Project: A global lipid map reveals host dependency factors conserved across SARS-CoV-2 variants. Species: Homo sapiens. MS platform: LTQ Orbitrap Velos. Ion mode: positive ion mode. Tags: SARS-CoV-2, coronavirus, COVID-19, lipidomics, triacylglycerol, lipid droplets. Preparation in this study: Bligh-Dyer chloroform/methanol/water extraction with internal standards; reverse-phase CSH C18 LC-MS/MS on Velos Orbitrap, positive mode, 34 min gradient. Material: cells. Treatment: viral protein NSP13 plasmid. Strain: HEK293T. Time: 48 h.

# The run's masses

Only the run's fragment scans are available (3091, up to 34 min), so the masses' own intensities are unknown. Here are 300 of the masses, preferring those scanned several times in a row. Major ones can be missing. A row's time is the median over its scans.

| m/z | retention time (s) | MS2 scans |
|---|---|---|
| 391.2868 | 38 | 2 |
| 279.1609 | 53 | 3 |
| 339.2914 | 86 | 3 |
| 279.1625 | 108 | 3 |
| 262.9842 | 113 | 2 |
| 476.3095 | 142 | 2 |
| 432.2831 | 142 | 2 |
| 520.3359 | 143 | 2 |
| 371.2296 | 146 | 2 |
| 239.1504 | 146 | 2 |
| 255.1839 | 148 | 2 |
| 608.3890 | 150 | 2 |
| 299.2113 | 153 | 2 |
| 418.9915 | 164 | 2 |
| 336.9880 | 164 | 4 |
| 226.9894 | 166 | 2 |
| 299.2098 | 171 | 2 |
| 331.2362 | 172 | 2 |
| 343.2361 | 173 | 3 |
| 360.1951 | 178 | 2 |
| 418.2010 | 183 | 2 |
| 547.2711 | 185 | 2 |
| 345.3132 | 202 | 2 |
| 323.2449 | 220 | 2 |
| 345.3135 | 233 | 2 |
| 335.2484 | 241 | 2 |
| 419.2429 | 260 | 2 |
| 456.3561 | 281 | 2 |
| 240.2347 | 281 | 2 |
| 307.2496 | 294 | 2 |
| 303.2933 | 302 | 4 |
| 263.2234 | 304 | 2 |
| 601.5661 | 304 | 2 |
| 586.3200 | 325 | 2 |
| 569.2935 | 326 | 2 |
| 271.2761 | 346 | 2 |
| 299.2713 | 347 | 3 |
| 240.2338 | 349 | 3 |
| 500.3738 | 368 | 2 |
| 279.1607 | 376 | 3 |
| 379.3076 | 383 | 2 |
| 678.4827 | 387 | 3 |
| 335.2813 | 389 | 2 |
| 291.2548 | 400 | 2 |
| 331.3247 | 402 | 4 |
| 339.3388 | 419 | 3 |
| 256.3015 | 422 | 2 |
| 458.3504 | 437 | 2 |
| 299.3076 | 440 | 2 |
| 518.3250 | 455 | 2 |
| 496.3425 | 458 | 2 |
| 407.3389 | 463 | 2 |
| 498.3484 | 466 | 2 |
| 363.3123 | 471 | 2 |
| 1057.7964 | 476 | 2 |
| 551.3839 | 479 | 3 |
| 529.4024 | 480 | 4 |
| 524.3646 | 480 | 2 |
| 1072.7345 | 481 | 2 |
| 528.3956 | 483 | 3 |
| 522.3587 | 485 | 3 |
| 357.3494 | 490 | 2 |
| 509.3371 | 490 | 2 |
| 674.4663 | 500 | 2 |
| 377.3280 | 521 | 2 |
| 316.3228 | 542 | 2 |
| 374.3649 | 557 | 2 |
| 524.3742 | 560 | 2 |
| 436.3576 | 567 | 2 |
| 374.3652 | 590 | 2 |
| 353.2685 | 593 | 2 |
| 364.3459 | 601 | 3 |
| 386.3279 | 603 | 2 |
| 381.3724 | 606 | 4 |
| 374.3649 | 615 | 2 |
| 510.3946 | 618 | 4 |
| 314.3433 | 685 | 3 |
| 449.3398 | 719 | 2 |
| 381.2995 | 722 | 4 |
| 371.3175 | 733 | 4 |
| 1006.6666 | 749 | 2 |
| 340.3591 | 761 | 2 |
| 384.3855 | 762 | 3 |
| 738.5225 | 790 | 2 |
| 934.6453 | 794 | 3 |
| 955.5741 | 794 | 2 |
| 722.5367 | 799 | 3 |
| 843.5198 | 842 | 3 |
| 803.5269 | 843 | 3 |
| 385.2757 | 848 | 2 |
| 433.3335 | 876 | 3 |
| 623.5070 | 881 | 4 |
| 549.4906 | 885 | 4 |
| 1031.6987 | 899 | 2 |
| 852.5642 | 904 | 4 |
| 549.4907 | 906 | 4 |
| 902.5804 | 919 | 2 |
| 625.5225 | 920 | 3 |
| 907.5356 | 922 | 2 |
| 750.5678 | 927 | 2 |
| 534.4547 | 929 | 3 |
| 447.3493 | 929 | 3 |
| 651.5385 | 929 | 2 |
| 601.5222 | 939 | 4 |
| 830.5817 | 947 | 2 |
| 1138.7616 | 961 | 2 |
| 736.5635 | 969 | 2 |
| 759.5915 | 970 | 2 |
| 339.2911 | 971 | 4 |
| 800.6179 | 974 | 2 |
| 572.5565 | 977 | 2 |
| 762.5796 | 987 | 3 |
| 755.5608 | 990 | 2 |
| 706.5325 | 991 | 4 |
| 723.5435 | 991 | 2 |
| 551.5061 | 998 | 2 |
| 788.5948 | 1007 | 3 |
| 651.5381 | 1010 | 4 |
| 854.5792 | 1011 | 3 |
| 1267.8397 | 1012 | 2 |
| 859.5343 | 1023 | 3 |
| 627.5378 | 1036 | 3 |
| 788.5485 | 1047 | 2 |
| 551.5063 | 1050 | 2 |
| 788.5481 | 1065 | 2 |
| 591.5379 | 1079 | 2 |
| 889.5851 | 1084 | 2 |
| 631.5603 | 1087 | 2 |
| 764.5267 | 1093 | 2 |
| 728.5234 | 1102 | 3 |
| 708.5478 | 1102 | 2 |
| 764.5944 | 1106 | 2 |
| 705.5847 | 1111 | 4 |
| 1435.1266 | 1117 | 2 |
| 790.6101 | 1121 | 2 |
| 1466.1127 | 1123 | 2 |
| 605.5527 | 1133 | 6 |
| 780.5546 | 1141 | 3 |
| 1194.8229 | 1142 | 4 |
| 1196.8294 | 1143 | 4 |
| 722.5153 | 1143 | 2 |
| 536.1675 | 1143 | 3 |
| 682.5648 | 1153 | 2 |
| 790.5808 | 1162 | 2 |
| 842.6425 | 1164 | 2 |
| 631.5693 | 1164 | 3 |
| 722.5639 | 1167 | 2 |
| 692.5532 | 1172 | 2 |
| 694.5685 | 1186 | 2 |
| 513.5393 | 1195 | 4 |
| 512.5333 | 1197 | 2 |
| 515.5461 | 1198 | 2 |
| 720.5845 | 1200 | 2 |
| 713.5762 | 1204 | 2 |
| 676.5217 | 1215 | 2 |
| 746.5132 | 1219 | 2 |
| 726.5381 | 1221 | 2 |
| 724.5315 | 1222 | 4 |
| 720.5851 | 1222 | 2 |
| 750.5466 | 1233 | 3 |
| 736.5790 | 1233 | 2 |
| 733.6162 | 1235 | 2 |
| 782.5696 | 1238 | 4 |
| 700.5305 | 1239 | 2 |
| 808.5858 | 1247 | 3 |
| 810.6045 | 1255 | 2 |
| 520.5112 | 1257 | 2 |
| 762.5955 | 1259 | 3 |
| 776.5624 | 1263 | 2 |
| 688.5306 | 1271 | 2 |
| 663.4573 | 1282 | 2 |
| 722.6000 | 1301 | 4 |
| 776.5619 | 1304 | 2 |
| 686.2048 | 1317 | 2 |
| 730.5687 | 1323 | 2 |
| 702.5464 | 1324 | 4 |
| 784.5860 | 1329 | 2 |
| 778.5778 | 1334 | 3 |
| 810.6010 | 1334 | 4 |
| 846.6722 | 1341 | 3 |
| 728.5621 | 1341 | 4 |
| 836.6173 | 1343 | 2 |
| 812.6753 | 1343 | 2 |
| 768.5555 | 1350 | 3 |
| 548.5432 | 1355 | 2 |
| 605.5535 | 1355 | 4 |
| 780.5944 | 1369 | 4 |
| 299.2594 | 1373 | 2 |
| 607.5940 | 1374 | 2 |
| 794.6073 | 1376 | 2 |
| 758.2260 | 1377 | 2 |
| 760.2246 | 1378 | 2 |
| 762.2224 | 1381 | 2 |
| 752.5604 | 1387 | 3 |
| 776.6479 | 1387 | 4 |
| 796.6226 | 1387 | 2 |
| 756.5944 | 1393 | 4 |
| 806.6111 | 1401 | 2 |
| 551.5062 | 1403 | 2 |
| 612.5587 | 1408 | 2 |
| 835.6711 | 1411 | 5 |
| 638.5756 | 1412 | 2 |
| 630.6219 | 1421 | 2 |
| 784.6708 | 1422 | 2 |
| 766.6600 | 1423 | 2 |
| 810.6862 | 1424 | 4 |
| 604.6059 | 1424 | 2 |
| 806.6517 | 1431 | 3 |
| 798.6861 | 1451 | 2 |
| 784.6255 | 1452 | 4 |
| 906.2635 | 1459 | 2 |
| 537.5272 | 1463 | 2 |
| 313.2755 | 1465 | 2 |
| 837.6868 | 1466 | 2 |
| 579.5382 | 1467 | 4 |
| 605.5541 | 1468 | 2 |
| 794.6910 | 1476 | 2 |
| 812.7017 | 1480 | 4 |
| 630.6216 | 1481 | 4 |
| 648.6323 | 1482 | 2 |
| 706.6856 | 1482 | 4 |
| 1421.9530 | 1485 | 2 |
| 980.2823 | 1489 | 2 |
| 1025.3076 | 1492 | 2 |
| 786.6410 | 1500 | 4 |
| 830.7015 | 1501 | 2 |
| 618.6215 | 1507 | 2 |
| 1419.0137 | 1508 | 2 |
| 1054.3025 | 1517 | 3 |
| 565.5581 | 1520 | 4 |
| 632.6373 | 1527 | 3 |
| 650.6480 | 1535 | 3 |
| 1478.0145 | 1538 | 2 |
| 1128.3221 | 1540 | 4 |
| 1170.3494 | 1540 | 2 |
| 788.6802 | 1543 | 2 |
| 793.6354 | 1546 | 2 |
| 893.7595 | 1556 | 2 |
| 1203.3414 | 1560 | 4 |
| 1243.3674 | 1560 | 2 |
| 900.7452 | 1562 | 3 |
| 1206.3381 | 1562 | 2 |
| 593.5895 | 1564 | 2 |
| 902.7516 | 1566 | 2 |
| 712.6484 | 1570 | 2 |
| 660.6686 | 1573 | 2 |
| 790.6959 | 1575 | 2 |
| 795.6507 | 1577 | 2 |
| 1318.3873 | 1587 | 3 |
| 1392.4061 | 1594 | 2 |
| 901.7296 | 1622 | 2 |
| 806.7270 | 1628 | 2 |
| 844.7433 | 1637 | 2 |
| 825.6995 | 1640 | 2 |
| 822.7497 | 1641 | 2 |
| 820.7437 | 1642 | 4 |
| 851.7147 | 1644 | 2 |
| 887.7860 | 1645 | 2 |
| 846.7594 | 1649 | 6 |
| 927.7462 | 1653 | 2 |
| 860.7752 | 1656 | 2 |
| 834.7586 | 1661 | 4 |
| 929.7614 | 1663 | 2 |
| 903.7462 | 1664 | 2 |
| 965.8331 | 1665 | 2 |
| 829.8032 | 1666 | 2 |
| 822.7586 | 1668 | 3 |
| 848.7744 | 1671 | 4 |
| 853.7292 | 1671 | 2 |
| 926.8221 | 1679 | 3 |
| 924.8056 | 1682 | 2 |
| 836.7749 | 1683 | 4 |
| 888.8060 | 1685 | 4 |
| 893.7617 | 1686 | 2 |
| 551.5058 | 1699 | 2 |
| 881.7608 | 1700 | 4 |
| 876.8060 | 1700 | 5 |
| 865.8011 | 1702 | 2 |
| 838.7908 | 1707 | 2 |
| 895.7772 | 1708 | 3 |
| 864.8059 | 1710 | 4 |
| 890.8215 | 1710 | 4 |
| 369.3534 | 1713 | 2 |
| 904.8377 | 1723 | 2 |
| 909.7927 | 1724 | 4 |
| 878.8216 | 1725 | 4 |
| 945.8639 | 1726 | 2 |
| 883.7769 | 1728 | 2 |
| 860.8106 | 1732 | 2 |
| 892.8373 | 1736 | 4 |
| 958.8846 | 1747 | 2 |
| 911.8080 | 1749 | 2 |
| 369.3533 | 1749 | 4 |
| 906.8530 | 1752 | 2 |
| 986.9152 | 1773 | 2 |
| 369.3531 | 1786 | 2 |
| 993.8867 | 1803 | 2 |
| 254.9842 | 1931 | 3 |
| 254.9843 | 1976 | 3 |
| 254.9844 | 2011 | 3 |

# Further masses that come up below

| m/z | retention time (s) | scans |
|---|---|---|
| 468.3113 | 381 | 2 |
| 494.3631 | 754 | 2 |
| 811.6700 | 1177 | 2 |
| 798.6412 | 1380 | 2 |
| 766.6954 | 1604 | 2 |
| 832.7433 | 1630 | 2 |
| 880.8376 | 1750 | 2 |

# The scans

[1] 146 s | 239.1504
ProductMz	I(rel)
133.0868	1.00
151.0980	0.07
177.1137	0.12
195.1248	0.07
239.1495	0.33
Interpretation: C10H22O6, seen as [M+H]+; assigned to pentaethylene glycol, OCCOCCOCCOCCOCCO. Estimated probability 0.93. Likely class: Organooxygen compounds.
Peak assignments: 133.0868: C6H13O3+ (*CCOCCOCCO) | 151.0980: C6H15O4+ (*OCCOCCOCCO) | 177.1137: C8H17O4+ (*CCOCCOCCOCCO) | 195.1248: C8H19O5+ (loss of C2H4O) | 239.1495: precursor
Chance of each structure for C10H22O6 [M+H]+: pentaethylene glycol, OCCOCCOCCOCCOCCO 93% | something else 7%

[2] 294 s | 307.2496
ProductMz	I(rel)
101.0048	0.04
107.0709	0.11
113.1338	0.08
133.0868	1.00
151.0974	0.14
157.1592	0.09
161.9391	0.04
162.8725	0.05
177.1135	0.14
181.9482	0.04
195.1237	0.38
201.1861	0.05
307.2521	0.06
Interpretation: Likely CCCCCCCCOCCOCCOCCOCCO (C16H34O5, [M+H]+). Estimated probability 0.82. Likely class: Organooxygen compounds.
Peak assignments: 107.0709: C4H11O3+ (*OCCOCCO) | 113.1338: C8H17+ (*CCCCCCCC) | 133.0868: C6H13O3+ (*CCOCCOCCO) | 151.0974: C6H15O4+ (*OCCOCCOCCO) | 157.1592: C10H21O+ (*CCOCCCCCCCC) | 177.1135: C8H17O4+ (*CCOCCOCCOCCO) | 195.1237: C8H19O5+ (*OCCOCCOCCOCCO) | 201.1861: C12H25O2+ (*CCOCCOCCCCCCCC) | 307.2521: precursor
Chance of each structure for C16H34O5 [M+H]+: CCCCCCCCOCCOCCOCCOCCO 82% | something else 18%

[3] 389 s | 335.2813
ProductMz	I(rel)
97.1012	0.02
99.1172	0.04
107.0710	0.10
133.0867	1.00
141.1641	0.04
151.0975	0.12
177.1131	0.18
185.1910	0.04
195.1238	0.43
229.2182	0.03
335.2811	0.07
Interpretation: [M+H]+ of C18H38O5; a weak lead is 2-[2-[2-(2-decoxyethoxy)ethoxy]ethoxy]ethanol, CCCCCCCCCCOCCOCCOCCOCCO or something close to it. Estimated probability 0.63. Likely class: Organooxygen compounds.
Peak assignments: 107.0710: C4H11O3+ | 151.0975: C6H15O4+ (loss of C12H24O) | 195.1238: C8H19O5+ (loss of C10H20) | 335.2811: precursor

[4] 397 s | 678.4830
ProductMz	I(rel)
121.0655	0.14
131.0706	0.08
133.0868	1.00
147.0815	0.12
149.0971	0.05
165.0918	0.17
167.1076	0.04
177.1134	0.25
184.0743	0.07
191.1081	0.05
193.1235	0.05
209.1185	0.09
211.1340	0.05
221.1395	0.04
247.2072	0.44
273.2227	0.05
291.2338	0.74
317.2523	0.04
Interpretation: [M+NH4]+ of C35H64O11; a weak lead is CCCCCCCCCc1ccc(OCCOCCOCCOCCOCCOCCOCCOCCOCCOCCO)cc1 or something close to it. Estimated probability 0.53. Likely class: Phenol ethers.
Peak assignments: 121.0655: C8H9O+ | 131.0706: C6H11O3+ | 133.0868: C6H13O3+ | 147.0815: C10H11O+ | 149.0971: C10H13O+ | 165.0918: C10H13O2+ | 177.1134: C8H17O4+ | 191.1081: C12H15O2+ | 193.1235: C12H17O2+ | 209.1185: C12H17O3+ | 211.1340: C12H19O3+ | 247.2072: C17H27O+ | 273.2227: C19H29O+ | 291.2338: C19H31O2+
Chance of each structure for C35H64O11 [M+NH4]+: CCCCCCCCCc1ccc(OCCOCCOCCOCCOCCOCCOCCOCCOCCOCCO)cc1 34% | CC(C)CC(C)CC(C)c1ccc(OCCOCCOCCOCCOCCOCCOCCOCCOCCOCCO)cc1 6% | CCC(C)CCC(CC)c1ccc(OCCOCCOCCOCCOCCOCCOCCOCCOCCOCCO)cc1 6% | CCCCCCC(C)(C)c1ccc(OCCOCCOCCOCCOCCOCCOCCOCCOCCOCCO)cc1 4% | CC(C)CCCCCCc1ccc(OCCOCCOCCOCCOCCOCCOCCOCCOCCOCCO)cc1 3% | something else 47%

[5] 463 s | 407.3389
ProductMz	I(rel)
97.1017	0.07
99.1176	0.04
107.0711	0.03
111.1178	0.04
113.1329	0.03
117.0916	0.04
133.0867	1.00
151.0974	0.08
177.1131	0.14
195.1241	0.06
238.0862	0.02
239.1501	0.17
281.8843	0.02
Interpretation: Level 3: C22H46O6 | [M+H]+ | Laureth-5 or isomer | CCCCCCCCCCCCOCCOCCOCCOCCOCCO Branching and double-bond position are not determined by this spectrum.
Peak assignments: 97.1017: C7H13+ | 99.1176: C7H15+ | 111.1178: C8H15+ | 113.1329: C8H17+ | 117.0916: C6H13O2+ | 151.0974: C6H15O4+ | 195.1241: C8H19O5+ | 239.1501: C10H23O6+ (loss of C12H24)

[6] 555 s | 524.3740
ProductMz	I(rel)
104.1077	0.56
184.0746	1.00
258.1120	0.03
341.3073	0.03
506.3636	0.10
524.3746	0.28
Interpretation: Fragments are those of a lysophosphatidylcholine. Mass fits LPC 18:0, C26H54NO7P, as [M+H]+.
Peak assignments: 104.1077: C5H14NO+ | 184.0746: C5H15NO4P+ | 506.3636: C26H53NO6P+ (loss of H2O) | 524.3746: precursor

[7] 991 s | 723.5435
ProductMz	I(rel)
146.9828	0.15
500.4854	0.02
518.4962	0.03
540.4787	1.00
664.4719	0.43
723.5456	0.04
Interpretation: Lipid SM 34:2;O2 (C39H77N2O6P, [M+Na]+); chains and positions are not fixed. Estimated probability 0.98.
Peak assignments: 146.9828: C2H5NaO4P+ | 664.4719: C36H68NNaO6P+ (loss of C3H9N) | 723.5456: precursor

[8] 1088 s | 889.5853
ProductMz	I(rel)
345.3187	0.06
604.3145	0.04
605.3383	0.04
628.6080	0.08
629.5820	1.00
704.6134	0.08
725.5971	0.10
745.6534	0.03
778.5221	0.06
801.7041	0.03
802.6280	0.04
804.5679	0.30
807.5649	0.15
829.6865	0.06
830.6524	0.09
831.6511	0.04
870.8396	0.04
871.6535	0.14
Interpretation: A weak lead: PI 38:3, C47H85O13P, [M+H]+. A better scan would help confirm this. Estimated probability 0.69.
Peak assignments: 725.5971: C43H81O8+ (loss of C4H5O5P)

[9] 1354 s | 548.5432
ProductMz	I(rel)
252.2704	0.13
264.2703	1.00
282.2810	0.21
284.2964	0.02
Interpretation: ceramide; Cer 18:1;O2/18:0; C36H71NO3; [M+H-H2O]+.
Peak assignments: 252.2704: C17H34N+ | 264.2703: C18H34N+ | 282.2810: C18H36NO+

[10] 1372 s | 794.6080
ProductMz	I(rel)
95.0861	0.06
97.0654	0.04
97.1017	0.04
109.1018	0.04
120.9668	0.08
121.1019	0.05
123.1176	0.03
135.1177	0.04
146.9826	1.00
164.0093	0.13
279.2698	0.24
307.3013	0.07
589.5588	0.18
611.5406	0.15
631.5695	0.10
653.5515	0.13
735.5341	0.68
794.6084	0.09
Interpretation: A weak lead: PC O-36:2, C44H86NO7P, [M+Na]+. Estimated probability 0.64.
Peak assignments: 95.0861: C7H11+ | 97.0654: C6H9O+ | 109.1018: C8H13+ | 121.1019: C9H13+ | 135.1177: C10H15+ | 146.9826: C2H5NaO4P+ | 164.0093: C2H8NNaO4P+ | 279.2698: C19H35O+ | 307.3013: C21H39O+ | 589.5588: C39H73O3+ | 611.5406: C39H72NaO3+ (loss of C5H14NO4P) | 735.5341: C41H77NaO7P+ (loss of C3H9N) | 794.6084: precursor

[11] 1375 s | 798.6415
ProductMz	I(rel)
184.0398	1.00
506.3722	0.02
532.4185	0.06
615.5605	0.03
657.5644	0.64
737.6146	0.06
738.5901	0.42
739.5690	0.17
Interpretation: Likely the lipid PC O-38:3 (C46H88NO7P, [M+H]+). A better scan would help confirm this. Estimated probability 0.85.
Peak assignments: 184.0398: C11H6NO2+ | 657.5644: C39H78O5P+ (loss of C7H11NO2) | 739.5690: C43H80O7P+ (loss of C3H9N)

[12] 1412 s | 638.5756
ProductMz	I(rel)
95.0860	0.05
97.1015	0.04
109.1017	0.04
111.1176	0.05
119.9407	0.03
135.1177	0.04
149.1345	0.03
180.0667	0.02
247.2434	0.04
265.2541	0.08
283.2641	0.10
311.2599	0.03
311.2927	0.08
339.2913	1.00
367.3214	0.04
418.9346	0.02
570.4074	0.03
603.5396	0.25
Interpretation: DG 18:1_18:1, C39H72O5, [M+NH4]+; diacylglycerol by its class-specific fragments.
Peak assignments: 95.0860: C7H11+ | 111.1176: C8H15+ | 135.1177: C10H15+ | 247.2434: C18H31+ | 265.2541: C18H33O+ | 283.2641: C18H35O2+ | 339.2913: C21H39O3+ | 603.5396: C39H71O4+ (loss of H2O + NH3)

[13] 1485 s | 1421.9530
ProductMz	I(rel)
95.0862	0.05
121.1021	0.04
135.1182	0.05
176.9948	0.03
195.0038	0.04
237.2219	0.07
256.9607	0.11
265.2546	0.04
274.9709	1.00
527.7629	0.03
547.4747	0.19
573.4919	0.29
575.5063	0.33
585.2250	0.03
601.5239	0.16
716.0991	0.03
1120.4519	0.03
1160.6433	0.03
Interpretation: A weak lead: CL 68:5, C77H140O17P2, [M+Na]+. Another ion of the same compound would help confirm this. Estimated probability 0.54.
Peak assignments: 95.0862: C7H11+ | 135.1182: C10H15+ | 237.2219: C16H29O+ | 256.9607: C3H8NaO8P2+ | 265.2546: C18H33O+ | 274.9709: C3H10NaO9P2+

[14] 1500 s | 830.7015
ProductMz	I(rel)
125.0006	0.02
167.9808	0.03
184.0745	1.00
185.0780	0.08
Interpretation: [M+H]+ of PC O-40:1, C48H96NO7P (rule-based lipid annotation).
Peak assignments: 184.0745: C5H15NO4P+

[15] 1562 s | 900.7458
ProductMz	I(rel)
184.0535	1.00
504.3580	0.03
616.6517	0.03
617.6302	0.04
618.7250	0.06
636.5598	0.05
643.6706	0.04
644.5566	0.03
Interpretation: Lipid PC 44:1 (C52H102NO8P, [M+H]+); chains and positions are not fixed. A better scan would help confirm this. Estimated probability 0.92.
Peak assignments: 636.5598: C39H74NO5+

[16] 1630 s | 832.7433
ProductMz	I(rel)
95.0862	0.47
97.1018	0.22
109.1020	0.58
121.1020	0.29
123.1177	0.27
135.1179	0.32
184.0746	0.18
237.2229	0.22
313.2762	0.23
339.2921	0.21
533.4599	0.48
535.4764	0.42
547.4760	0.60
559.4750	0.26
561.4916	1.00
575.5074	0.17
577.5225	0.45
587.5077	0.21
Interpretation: triacylglycerol; TG 49:3; C52H94O6; [M+NH4]+.
Peak assignments: 95.0862: C7H11+ | 97.1018: C7H13+ | 109.1020: C8H13+ | 121.1020: C9H13+ | 123.1177: C9H15+ | 135.1179: C10H15+ | 237.2229: C16H29O+ | 313.2762: C19H37O3+ | 339.2921: C21H39O3+ | 533.4599: C34H61O4+ | 535.4764: C34H63O4+ | 547.4760: C35H63O4+ | 559.4750: C36H63O4+ | 561.4916: C36H65O4+ | 575.5074: C37H67O4+ | 577.5225: C37H69O4+ | 587.5077: C38H67O4+

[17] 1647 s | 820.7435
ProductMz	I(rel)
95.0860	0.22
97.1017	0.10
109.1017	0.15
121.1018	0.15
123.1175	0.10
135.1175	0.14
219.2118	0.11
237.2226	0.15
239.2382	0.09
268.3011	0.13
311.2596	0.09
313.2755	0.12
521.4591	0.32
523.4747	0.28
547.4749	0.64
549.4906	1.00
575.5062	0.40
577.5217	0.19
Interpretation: Lipid: TG 48:2 (C51H94O6, [M+NH4]+).
Peak assignments: 95.0860: C7H11+ | 97.1017: C7H13+ | 109.1017: C8H13+ | 121.1018: C9H13+ | 123.1175: C9H15+ | 135.1175: C10H15+ | 219.2118: C16H27+ | 237.2226: C16H29O+ | 239.2382: C16H31O+ | 268.3011: C18H38N+ | 311.2596: C19H35O3+ | 313.2755: C19H37O3+ | 521.4591: C33H61O4+ | 523.4747: C33H63O4+ | 547.4749: C35H63O4+ | 549.4906: C35H65O4+ | 575.5062: C37H67O4+ | 577.5217: C37H69O4+

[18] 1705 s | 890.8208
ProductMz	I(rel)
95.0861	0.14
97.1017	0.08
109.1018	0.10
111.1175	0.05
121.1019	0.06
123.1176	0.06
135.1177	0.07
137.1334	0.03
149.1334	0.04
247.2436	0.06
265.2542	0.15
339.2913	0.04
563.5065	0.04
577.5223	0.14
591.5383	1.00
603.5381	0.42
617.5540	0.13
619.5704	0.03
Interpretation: triacylglycerol; TG 53:2; C56H104O6; [M+NH4]+.
Peak assignments: 95.0861: C7H11+ | 97.1017: C7H13+ | 109.1018: C8H13+ | 111.1175: C8H15+ | 121.1019: C9H13+ | 123.1176: C9H15+ | 135.1177: C10H15+ | 247.2436: C18H31+ | 265.2542: C18H33O+ | 563.5065: C36H67O4+ | 577.5223: C37H69O4+ | 591.5383: C38H71O4+ | 603.5381: C39H71O4+ | 617.5540: C40H73O4+

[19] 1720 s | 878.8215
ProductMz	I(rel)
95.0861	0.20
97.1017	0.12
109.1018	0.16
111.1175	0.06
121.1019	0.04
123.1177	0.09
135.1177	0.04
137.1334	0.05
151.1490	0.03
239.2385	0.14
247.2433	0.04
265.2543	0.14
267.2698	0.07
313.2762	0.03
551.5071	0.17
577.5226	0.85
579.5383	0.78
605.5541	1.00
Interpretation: Level 3: TG 52:1 | C55H104O6 | [M+NH4]+.
Peak assignments: 95.0861: C7H11+ | 97.1017: C7H13+ | 109.1018: C8H13+ | 111.1175: C8H15+ | 123.1177: C9H15+ | 135.1177: C10H15+ | 137.1334: C10H17+ | 239.2385: C16H31O+ | 247.2433: C18H31+ | 265.2543: C18H33O+ | 267.2698: C18H35O+ | 551.5071: C35H67O4+ | 577.5226: C37H69O4+ | 579.5383: C37H71O4+ | 605.5541: C39H73O4+

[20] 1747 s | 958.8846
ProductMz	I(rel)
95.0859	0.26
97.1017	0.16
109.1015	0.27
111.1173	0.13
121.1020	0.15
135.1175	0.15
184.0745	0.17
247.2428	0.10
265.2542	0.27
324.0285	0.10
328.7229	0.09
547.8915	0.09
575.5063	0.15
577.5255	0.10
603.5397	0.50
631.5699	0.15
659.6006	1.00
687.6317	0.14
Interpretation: [M+NH4]+ of TG 58:3, C61H112O6 (rule-based lipid annotation).
Peak assignments: 95.0859: C7H11+ | 97.1017: C7H13+ | 109.1015: C8H13+ | 111.1173: C8H15+ | 121.1020: C9H13+ | 135.1175: C10H15+ | 247.2428: C18H31+ | 265.2542: C18H33O+ | 575.5063: C37H67O4+ | 603.5397: C39H71O4+ | 631.5699: C41H75O4+ | 659.6006: C43H79O4+ | 687.6317: C45H83O4+

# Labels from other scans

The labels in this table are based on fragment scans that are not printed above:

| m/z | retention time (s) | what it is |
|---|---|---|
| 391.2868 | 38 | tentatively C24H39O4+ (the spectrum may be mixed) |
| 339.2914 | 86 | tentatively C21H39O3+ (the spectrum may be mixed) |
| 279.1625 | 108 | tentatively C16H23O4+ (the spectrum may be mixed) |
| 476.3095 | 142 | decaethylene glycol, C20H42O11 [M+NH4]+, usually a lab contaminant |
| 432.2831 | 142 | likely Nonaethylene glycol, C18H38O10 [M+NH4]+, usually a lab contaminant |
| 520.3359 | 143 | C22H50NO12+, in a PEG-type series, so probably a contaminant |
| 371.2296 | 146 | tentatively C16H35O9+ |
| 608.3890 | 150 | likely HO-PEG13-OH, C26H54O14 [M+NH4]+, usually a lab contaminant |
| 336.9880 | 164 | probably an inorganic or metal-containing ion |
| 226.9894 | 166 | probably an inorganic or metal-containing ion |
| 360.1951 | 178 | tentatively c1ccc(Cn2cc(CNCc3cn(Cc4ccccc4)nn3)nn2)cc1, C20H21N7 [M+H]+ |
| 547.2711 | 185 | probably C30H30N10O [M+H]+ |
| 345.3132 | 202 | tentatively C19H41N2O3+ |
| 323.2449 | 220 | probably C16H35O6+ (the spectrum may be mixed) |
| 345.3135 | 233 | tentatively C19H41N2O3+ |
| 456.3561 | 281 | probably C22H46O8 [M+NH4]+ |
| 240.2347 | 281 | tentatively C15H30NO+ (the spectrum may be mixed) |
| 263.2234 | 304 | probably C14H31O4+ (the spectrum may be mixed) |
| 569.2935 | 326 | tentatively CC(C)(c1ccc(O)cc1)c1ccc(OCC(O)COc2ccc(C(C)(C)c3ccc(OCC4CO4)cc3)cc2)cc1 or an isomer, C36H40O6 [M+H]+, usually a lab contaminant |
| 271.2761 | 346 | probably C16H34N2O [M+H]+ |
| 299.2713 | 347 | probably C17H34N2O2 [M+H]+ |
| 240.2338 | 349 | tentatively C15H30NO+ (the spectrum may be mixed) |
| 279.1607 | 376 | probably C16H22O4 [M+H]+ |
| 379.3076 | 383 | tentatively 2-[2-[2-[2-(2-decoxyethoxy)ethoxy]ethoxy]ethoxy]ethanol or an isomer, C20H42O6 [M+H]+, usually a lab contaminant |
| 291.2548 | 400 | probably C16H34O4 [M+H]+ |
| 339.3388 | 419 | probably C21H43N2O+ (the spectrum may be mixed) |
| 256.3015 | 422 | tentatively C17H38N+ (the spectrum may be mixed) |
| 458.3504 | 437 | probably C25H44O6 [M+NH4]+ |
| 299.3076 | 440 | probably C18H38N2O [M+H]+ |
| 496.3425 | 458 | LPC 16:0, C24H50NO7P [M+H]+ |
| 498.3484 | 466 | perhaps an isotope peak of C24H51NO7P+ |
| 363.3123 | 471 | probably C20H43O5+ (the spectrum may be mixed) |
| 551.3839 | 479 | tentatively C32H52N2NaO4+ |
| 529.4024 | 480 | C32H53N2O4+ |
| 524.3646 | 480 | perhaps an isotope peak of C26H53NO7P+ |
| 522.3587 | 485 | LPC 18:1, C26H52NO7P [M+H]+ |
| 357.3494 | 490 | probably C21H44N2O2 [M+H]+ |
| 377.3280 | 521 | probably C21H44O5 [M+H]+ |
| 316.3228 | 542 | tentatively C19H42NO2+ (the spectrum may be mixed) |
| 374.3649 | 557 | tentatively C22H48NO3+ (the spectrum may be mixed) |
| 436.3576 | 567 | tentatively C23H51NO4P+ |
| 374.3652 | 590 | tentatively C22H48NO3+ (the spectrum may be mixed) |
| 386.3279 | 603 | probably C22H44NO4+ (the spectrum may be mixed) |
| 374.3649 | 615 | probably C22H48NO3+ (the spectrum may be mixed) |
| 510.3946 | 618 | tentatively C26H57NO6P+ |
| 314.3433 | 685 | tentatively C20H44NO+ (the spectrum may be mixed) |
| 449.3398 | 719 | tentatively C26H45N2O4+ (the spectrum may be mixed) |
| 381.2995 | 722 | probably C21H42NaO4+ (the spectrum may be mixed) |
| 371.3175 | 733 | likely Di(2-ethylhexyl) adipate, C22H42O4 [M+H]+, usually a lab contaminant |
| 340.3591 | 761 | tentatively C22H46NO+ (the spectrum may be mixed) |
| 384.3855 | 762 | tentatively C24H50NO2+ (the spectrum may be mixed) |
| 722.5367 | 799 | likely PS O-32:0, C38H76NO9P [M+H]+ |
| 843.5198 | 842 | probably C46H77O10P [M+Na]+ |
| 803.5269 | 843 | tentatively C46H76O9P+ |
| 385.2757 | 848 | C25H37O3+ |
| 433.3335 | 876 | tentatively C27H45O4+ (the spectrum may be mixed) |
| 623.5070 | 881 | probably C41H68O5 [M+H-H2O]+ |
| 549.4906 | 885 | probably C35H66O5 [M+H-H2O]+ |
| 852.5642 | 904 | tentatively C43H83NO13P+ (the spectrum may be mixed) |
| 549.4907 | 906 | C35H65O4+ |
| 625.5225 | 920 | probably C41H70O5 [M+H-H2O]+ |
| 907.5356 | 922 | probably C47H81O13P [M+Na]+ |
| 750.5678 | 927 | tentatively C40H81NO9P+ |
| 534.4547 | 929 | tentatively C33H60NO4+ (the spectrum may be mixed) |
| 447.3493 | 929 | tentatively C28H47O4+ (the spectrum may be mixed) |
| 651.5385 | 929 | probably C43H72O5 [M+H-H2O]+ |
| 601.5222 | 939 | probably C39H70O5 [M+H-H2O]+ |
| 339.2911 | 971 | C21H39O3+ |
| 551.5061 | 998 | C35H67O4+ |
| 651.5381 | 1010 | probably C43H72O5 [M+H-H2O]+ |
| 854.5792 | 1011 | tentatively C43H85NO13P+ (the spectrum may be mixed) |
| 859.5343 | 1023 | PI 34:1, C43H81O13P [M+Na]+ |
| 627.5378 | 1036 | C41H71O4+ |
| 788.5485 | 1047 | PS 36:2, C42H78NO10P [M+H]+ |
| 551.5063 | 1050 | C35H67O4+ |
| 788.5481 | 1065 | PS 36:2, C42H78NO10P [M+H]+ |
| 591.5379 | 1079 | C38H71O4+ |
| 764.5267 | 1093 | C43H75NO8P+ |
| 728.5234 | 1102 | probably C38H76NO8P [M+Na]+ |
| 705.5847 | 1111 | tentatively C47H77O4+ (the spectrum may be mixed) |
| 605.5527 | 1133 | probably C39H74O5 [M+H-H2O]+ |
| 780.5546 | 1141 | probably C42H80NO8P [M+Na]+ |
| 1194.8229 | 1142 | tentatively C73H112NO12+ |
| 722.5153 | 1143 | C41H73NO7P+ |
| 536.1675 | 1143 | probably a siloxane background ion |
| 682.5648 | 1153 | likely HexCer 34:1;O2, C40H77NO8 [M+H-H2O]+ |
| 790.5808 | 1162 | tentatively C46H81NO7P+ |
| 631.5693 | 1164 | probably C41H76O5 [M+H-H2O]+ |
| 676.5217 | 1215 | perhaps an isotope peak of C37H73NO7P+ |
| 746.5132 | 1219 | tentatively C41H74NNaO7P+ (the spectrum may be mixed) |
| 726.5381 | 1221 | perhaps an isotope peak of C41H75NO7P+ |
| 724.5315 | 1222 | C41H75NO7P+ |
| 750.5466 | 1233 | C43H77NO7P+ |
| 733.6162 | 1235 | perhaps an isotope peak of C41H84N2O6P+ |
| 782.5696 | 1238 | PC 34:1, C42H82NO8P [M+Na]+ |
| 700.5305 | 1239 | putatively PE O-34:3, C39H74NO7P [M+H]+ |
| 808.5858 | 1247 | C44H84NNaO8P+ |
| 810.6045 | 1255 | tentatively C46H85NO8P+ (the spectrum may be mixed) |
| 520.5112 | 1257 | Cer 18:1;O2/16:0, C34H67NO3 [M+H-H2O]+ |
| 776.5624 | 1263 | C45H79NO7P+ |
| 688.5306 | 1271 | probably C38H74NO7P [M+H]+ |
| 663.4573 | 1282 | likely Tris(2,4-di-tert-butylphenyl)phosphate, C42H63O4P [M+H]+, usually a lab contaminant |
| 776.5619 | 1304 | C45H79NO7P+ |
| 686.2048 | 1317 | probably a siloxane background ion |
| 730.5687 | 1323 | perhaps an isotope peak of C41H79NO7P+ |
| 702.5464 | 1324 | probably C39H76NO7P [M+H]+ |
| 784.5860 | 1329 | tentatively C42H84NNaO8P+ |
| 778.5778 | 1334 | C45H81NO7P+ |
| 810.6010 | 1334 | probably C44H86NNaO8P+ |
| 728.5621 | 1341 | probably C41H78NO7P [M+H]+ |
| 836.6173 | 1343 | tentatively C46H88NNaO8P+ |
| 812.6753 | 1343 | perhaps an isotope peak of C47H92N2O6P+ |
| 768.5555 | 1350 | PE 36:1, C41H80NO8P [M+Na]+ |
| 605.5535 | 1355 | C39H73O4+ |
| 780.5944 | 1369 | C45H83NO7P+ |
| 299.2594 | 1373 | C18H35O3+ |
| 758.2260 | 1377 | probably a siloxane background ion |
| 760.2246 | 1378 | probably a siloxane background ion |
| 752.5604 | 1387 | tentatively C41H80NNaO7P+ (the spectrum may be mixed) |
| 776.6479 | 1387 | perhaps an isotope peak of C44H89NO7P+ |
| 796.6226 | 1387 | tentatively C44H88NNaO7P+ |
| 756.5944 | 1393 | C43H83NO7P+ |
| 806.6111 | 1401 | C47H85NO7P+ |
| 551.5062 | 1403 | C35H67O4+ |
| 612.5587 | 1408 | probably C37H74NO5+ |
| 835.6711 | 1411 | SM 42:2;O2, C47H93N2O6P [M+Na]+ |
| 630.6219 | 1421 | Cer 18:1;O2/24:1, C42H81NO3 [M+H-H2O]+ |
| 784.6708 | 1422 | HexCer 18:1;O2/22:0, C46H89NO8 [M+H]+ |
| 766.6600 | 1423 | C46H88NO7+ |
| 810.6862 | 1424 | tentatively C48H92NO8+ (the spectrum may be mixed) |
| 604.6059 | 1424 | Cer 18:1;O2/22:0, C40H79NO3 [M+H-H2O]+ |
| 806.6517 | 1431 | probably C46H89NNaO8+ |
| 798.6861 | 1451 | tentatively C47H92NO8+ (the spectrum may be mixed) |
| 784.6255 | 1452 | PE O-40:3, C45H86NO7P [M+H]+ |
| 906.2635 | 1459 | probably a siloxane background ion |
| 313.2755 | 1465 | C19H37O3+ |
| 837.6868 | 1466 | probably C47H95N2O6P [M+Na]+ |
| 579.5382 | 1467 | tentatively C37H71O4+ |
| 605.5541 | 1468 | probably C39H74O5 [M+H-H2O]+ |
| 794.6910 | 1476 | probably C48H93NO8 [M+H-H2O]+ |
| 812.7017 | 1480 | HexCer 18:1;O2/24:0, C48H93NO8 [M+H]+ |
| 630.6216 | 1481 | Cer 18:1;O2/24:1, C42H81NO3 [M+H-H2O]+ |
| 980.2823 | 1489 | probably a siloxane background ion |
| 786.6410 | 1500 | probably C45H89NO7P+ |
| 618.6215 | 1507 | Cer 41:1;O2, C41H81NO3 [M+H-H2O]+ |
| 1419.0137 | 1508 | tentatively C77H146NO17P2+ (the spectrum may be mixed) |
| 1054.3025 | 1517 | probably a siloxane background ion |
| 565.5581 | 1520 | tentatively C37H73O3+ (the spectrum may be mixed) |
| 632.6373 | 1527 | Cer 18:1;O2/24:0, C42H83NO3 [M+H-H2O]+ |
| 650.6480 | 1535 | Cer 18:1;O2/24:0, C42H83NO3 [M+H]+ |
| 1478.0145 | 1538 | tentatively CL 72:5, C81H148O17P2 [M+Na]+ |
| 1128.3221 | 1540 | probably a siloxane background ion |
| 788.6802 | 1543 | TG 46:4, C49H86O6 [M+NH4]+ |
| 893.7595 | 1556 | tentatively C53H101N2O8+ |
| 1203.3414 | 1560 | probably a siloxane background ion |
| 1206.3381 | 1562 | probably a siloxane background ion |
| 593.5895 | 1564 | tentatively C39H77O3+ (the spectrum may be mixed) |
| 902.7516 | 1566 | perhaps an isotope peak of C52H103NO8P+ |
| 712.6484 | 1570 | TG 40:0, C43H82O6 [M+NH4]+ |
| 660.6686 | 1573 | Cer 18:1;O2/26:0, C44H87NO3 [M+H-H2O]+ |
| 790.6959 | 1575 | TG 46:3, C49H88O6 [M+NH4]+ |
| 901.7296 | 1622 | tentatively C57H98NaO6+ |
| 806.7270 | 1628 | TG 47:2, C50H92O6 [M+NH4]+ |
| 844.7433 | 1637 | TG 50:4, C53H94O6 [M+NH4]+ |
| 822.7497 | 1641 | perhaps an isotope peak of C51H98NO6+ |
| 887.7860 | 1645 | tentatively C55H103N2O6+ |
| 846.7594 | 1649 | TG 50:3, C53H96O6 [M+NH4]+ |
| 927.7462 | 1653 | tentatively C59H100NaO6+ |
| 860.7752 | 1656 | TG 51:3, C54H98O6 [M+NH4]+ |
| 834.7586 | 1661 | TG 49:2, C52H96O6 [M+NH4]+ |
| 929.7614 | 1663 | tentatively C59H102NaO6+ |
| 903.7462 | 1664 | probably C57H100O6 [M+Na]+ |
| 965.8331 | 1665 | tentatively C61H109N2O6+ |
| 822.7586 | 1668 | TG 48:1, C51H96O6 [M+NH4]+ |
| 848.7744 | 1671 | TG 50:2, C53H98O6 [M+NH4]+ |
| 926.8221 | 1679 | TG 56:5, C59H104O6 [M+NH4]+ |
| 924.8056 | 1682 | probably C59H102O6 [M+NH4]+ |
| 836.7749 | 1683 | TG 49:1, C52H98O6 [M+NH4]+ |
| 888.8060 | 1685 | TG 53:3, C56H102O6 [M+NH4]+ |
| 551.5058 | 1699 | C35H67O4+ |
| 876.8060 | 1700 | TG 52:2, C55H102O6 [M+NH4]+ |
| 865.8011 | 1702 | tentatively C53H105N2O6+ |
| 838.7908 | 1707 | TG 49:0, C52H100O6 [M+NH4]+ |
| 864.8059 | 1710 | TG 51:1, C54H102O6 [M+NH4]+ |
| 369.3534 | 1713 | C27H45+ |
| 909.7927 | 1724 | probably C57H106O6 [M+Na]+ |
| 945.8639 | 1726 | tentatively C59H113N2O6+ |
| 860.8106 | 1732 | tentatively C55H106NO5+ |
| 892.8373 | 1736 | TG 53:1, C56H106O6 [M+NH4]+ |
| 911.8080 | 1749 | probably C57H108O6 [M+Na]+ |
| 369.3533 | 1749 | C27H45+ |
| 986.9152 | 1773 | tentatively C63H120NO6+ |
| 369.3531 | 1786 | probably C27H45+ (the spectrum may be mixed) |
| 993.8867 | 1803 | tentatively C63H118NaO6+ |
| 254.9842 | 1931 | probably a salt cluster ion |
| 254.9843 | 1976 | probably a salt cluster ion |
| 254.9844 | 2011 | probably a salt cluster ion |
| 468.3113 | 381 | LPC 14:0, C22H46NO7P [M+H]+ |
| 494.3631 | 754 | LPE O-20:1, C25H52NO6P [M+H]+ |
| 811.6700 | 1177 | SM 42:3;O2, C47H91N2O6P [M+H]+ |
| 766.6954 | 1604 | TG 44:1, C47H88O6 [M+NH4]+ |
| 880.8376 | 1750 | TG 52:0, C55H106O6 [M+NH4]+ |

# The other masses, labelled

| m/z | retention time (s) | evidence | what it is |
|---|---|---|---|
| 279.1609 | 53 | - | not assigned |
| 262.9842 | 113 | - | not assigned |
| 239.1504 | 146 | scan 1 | pentaethylene glycol, C10H22O6 [M+H]+, usually a lab contaminant |
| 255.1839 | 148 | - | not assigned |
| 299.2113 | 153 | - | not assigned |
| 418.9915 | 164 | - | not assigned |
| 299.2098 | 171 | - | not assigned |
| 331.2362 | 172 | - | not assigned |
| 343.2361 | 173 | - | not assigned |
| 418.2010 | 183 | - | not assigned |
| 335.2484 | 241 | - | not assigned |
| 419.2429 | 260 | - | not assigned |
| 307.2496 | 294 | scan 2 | likely CCCCCCCCOCCOCCOCCOCCO, C16H34O5 [M+H]+, usually a lab contaminant |
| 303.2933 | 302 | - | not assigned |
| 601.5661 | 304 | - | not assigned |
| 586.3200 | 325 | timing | probably [M+NH4]+ of the molecule that gives 569.2935 (C36H40O6), usually a lab contaminant |
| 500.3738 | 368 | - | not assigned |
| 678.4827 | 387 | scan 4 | tentatively CCCCCCCCCc1ccc(OCCOCCOCCOCCOCCOCCOCCOCCOCCOCCO)cc1 or an isomer, C35H64O11 [M+NH4]+, usually a lab contaminant |
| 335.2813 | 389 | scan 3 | tentatively 2-[2-[2-(2-decoxyethoxy)ethoxy]ethoxy]ethanol or an isomer, C18H38O5 [M+H]+, usually a lab contaminant |
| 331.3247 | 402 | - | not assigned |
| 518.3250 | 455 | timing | probably [M+Na]+ of the molecule that gives 496.3425 (LPC 16:0) |
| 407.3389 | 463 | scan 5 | tentatively Laureth-5 or an isomer, C22H46O6 [M+H]+, usually a lab contaminant |
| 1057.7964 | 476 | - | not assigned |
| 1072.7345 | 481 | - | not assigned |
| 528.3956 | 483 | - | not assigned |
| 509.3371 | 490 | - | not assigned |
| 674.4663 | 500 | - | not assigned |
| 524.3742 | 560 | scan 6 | LPC 18:0, C26H54NO7P [M+H]+ |
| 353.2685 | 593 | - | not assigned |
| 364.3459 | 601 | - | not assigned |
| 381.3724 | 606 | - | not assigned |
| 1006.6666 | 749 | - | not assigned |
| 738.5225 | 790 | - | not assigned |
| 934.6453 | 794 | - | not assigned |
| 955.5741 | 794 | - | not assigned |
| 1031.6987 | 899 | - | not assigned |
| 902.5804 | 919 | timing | probably [M+NH4]+ of the molecule that gives 907.5356 (C47H81O13P) |
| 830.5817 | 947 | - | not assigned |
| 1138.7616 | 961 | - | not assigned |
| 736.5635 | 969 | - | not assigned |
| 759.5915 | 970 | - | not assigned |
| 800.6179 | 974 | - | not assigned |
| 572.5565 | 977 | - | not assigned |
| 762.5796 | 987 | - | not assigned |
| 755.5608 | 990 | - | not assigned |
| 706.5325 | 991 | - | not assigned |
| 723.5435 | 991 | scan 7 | SM 34:2;O2, C39H77N2O6P [M+Na]+ |
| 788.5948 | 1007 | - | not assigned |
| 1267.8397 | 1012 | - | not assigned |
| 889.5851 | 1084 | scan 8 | tentatively PI 38:3, C47H85O13P [M+H]+ |
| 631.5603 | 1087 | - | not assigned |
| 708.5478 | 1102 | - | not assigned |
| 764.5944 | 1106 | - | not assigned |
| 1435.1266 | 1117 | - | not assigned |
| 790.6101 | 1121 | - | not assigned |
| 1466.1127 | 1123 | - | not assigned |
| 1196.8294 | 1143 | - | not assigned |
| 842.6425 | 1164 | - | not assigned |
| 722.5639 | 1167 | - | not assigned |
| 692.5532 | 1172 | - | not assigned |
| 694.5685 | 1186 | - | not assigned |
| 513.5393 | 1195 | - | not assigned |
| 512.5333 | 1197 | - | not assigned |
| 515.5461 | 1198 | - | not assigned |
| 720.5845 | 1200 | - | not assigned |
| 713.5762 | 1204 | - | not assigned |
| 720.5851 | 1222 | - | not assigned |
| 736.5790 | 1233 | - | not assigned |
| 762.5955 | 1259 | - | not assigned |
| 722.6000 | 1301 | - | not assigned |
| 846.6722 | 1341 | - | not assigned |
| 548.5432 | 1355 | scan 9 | Cer 18:1;O2/18:0, C36H71NO3 [M+H-H2O]+ |
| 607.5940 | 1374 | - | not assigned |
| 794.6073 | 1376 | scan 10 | tentatively PC O-36:2, C44H86NO7P [M+Na]+ |
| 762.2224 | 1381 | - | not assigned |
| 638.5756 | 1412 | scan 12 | DG 18:1_18:1, C39H72O5 [M+NH4]+ |
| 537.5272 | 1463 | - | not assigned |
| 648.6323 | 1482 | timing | probably [M+H]+ of the molecule that gives 630.6216 (Cer 18:1;O2/24:1) |
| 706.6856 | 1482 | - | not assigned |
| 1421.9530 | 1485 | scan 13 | tentatively CL 68:5, C77H140O17P2 [M+Na]+ |
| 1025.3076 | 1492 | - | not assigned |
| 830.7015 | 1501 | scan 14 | PC O-40:1, C48H96NO7P [M+H]+ |
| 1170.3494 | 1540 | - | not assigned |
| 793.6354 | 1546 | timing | probably [M+Na]+ of the molecule that gives 788.6802 (TG 46:4) |
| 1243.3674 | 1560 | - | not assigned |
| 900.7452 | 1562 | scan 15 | likely PC 44:1, C52H102NO8P [M+H]+ |
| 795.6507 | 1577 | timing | probably [M+Na]+ of the molecule that gives 790.6959 (TG 46:3) |
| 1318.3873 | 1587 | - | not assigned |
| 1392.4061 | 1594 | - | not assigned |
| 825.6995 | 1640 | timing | probably [M+Na]+ of the molecule that gives 820.7437 (TG 48:2) |
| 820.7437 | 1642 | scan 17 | TG 48:2, C51H94O6 [M+NH4]+ |
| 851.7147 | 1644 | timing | probably [M+Na]+ of the molecule that gives 846.7594 (TG 50:3) |
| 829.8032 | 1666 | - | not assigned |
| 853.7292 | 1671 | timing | probably [M+Na]+ of the molecule that gives 848.7744 (TG 50:2) |
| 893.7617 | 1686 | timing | probably [M+Na]+ of the molecule that gives 888.8060 (TG 53:3) |
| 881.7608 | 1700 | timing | probably [M+Na]+ of the molecule that gives 876.8060 (TG 52:2) |
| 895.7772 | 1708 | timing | probably [M+Na]+ of the molecule that gives 890.8215 (TG 53:2) |
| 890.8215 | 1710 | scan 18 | TG 53:2, C56H104O6 [M+NH4]+ |
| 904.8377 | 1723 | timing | probably [M+NH4]+ of the molecule that gives 909.7927 (C57H106O6) |
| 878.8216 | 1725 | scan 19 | TG 52:1, C55H104O6 [M+NH4]+ |
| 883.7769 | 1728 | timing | probably [M+Na]+ of the molecule that gives 878.8216 (TG 52:1) |
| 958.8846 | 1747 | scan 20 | TG 58:3, C61H112O6 [M+NH4]+ |
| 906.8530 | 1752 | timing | probably [M+NH4]+ of the molecule that gives 911.8080 (C57H108O6) |
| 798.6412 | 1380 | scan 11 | likely PC O-38:3, C46H88NO7P [M+H]+ |
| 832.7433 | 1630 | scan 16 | TG 49:3, C52H94O6 [M+NH4]+ |

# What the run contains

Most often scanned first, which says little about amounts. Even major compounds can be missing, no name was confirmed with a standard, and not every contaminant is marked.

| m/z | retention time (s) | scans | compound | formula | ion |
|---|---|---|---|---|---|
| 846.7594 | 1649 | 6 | TG 50:3 | C53H96O6 | [M+NH4]+ |
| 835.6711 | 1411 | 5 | SM 42:2;O2 | C47H93N2O6P | [M+Na]+ |
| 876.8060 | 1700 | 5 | TG 52:2 | C55H102O6 | [M+NH4]+ |
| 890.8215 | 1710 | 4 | TG 53:2 | C56H104O6 | [M+NH4]+ |
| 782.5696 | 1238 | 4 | PC 34:1 | C42H82NO8P | [M+Na]+ |
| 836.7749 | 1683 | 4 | TG 49:1 | C52H98O6 | [M+NH4]+ |
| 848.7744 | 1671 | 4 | TG 50:2 | C53H98O6 | [M+NH4]+ |
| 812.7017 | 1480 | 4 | HexCer 18:1;O2/24:0 | C48H93NO8 | [M+H]+ |
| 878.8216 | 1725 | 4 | TG 52:1 | C55H104O6 | [M+NH4]+ |
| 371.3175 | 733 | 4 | likely Di(2-ethylhexyl) adipate, usually a lab contaminant | C22H42O4 | [M+H]+ |
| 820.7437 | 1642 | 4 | TG 48:2 | C51H94O6 | [M+NH4]+ |
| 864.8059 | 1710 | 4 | TG 51:1 | C54H102O6 | [M+NH4]+ |
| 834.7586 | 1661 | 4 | TG 49:2 | C52H96O6 | [M+NH4]+ |
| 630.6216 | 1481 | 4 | Cer 18:1;O2/24:1 | C42H81NO3 | [M+H-H2O]+ |
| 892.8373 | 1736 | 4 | TG 53:1 | C56H106O6 | [M+NH4]+ |
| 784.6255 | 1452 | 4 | PE O-40:3 | C45H86NO7P | [M+H]+ |
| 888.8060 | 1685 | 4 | TG 53:3 | C56H102O6 | [M+NH4]+ |
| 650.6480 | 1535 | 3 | Cer 18:1;O2/24:0 | C42H83NO3 | [M+H]+ |
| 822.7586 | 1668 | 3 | TG 48:1 | C51H96O6 | [M+NH4]+ |
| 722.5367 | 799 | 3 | likely PS O-32:0 | C38H76NO9P | [M+H]+ |
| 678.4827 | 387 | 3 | tentatively CCCCCCCCCc1ccc(OCCOCCOCCOCCOCCOCCOCCOCCOCCOCCO)cc1 or an isomer, usually a lab contaminant | C35H64O11 | [M+NH4]+ |
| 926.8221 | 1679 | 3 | TG 56:5 | C59H104O6 | [M+NH4]+ |
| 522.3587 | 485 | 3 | LPC 18:1 | C26H52NO7P | [M+H]+ |
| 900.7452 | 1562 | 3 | likely PC 44:1 | C52H102NO8P | [M+H]+ |
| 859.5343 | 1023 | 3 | PI 34:1 | C43H81O13P | [M+Na]+ |
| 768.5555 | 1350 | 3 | PE 36:1 | C41H80NO8P | [M+Na]+ |
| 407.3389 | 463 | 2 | tentatively Laureth-5 or an isomer, usually a lab contaminant | C22H46O6 | [M+H]+ |
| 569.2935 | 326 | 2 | tentatively CC(C)(c1ccc(O)cc1)c1ccc(OCC(O)COc2ccc(C(C)(C)c3ccc(OCC4CO4)cc3)cc2)cc1 or an isomer, usually a lab contaminant | C36H40O6 | [M+H]+ |
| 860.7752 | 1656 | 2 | TG 51:3 | C54H98O6 | [M+NH4]+ |
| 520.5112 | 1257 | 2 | Cer 18:1;O2/16:0 | C34H67NO3 | [M+H-H2O]+ |
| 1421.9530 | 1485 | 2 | tentatively CL 68:5 | C77H140O17P2 | [M+Na]+ |
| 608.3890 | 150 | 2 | likely HO-PEG13-OH, usually a lab contaminant | C26H54O14 | [M+NH4]+ |
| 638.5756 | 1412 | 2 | DG 18:1_18:1 | C39H72O5 | [M+NH4]+ |
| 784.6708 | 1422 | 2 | HexCer 18:1;O2/22:0 | C46H89NO8 | [M+H]+ |
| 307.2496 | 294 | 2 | likely CCCCCCCCOCCOCCOCCOCCO, usually a lab contaminant | C16H34O5 | [M+H]+ |
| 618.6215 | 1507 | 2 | Cer 41:1;O2 | C41H81NO3 | [M+H-H2O]+ |
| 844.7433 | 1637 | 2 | TG 50:4 | C53H94O6 | [M+NH4]+ |
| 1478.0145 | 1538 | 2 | tentatively CL 72:5 | C81H148O17P2 | [M+Na]+ |
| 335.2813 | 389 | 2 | tentatively 2-[2-[2-(2-decoxyethoxy)ethoxy]ethoxy]ethanol or an isomer, usually a lab contaminant | C18H38O5 | [M+H]+ |
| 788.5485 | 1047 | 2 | PS 36:2 | C42H78NO10P | [M+H]+ |
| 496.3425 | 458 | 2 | LPC 16:0 | C24H50NO7P | [M+H]+ |
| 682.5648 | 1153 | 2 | likely HexCer 34:1;O2 | C40H77NO8 | [M+H-H2O]+ |
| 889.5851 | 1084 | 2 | tentatively PI 38:3 | C47H85O13P | [M+H]+ |
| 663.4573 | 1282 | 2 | likely Tris(2,4-di-tert-butylphenyl)phosphate, usually a lab contaminant | C42H63O4P | [M+H]+ |
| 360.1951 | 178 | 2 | tentatively c1ccc(Cn2cc(CNCc3cn(Cc4ccccc4)nn3)nn2)cc1 | C20H21N7 | [M+H]+ |
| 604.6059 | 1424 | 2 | Cer 18:1;O2/22:0 | C40H79NO3 | [M+H-H2O]+ |
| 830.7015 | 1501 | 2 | PC O-40:1 | C48H96NO7P | [M+H]+ |
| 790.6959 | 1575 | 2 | TG 46:3 | C49H88O6 | [M+NH4]+ |
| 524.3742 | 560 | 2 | LPC 18:0 | C26H54NO7P | [M+H]+ |
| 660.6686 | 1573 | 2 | Cer 18:1;O2/26:0 | C44H87NO3 | [M+H-H2O]+ |
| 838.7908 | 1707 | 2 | TG 49:0 | C52H100O6 | [M+NH4]+ |
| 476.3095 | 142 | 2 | decaethylene glycol, usually a lab contaminant | C20H42O11 | [M+NH4]+ |
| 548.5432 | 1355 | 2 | Cer 18:1;O2/18:0 | C36H71NO3 | [M+H-H2O]+ |
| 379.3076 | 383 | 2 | tentatively 2-[2-[2-[2-(2-decoxyethoxy)ethoxy]ethoxy]ethoxy]ethanol or an isomer, usually a lab contaminant | C20H42O6 | [M+H]+ |
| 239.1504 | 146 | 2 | pentaethylene glycol, usually a lab contaminant | C10H22O6 | [M+H]+ |
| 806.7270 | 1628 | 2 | TG 47:2 | C50H92O6 | [M+NH4]+ |
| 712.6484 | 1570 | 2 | TG 40:0 | C43H82O6 | [M+NH4]+ |
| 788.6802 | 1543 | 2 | TG 46:4 | C49H86O6 | [M+NH4]+ |
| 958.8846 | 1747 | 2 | TG 58:3 | C61H112O6 | [M+NH4]+ |
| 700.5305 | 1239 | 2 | putatively PE O-34:3 | C39H74NO7P | [M+H]+ |
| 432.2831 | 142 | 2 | likely Nonaethylene glycol, usually a lab contaminant | C18H38O10 | [M+NH4]+ |
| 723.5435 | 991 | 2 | SM 34:2;O2 | C39H77N2O6P | [M+Na]+ |
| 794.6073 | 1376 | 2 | tentatively PC O-36:2 | C44H86NO7P | [M+Na]+ |
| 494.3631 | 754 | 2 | LPE O-20:1 | C25H52NO6P | [M+H]+ |
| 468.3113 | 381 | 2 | LPC 14:0 | C22H46NO7P | [M+H]+ |
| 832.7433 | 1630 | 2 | TG 49:3 | C52H94O6 | [M+NH4]+ |
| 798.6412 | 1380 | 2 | likely PC O-38:3 | C46H88NO7P | [M+H]+ |
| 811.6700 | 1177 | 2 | SM 42:3;O2 | C47H91N2O6P | [M+H]+ |
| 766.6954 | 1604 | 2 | TG 44:1 | C47H88O6 | [M+NH4]+ |
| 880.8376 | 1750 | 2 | TG 52:0 | C55H106O6 | [M+NH4]+ |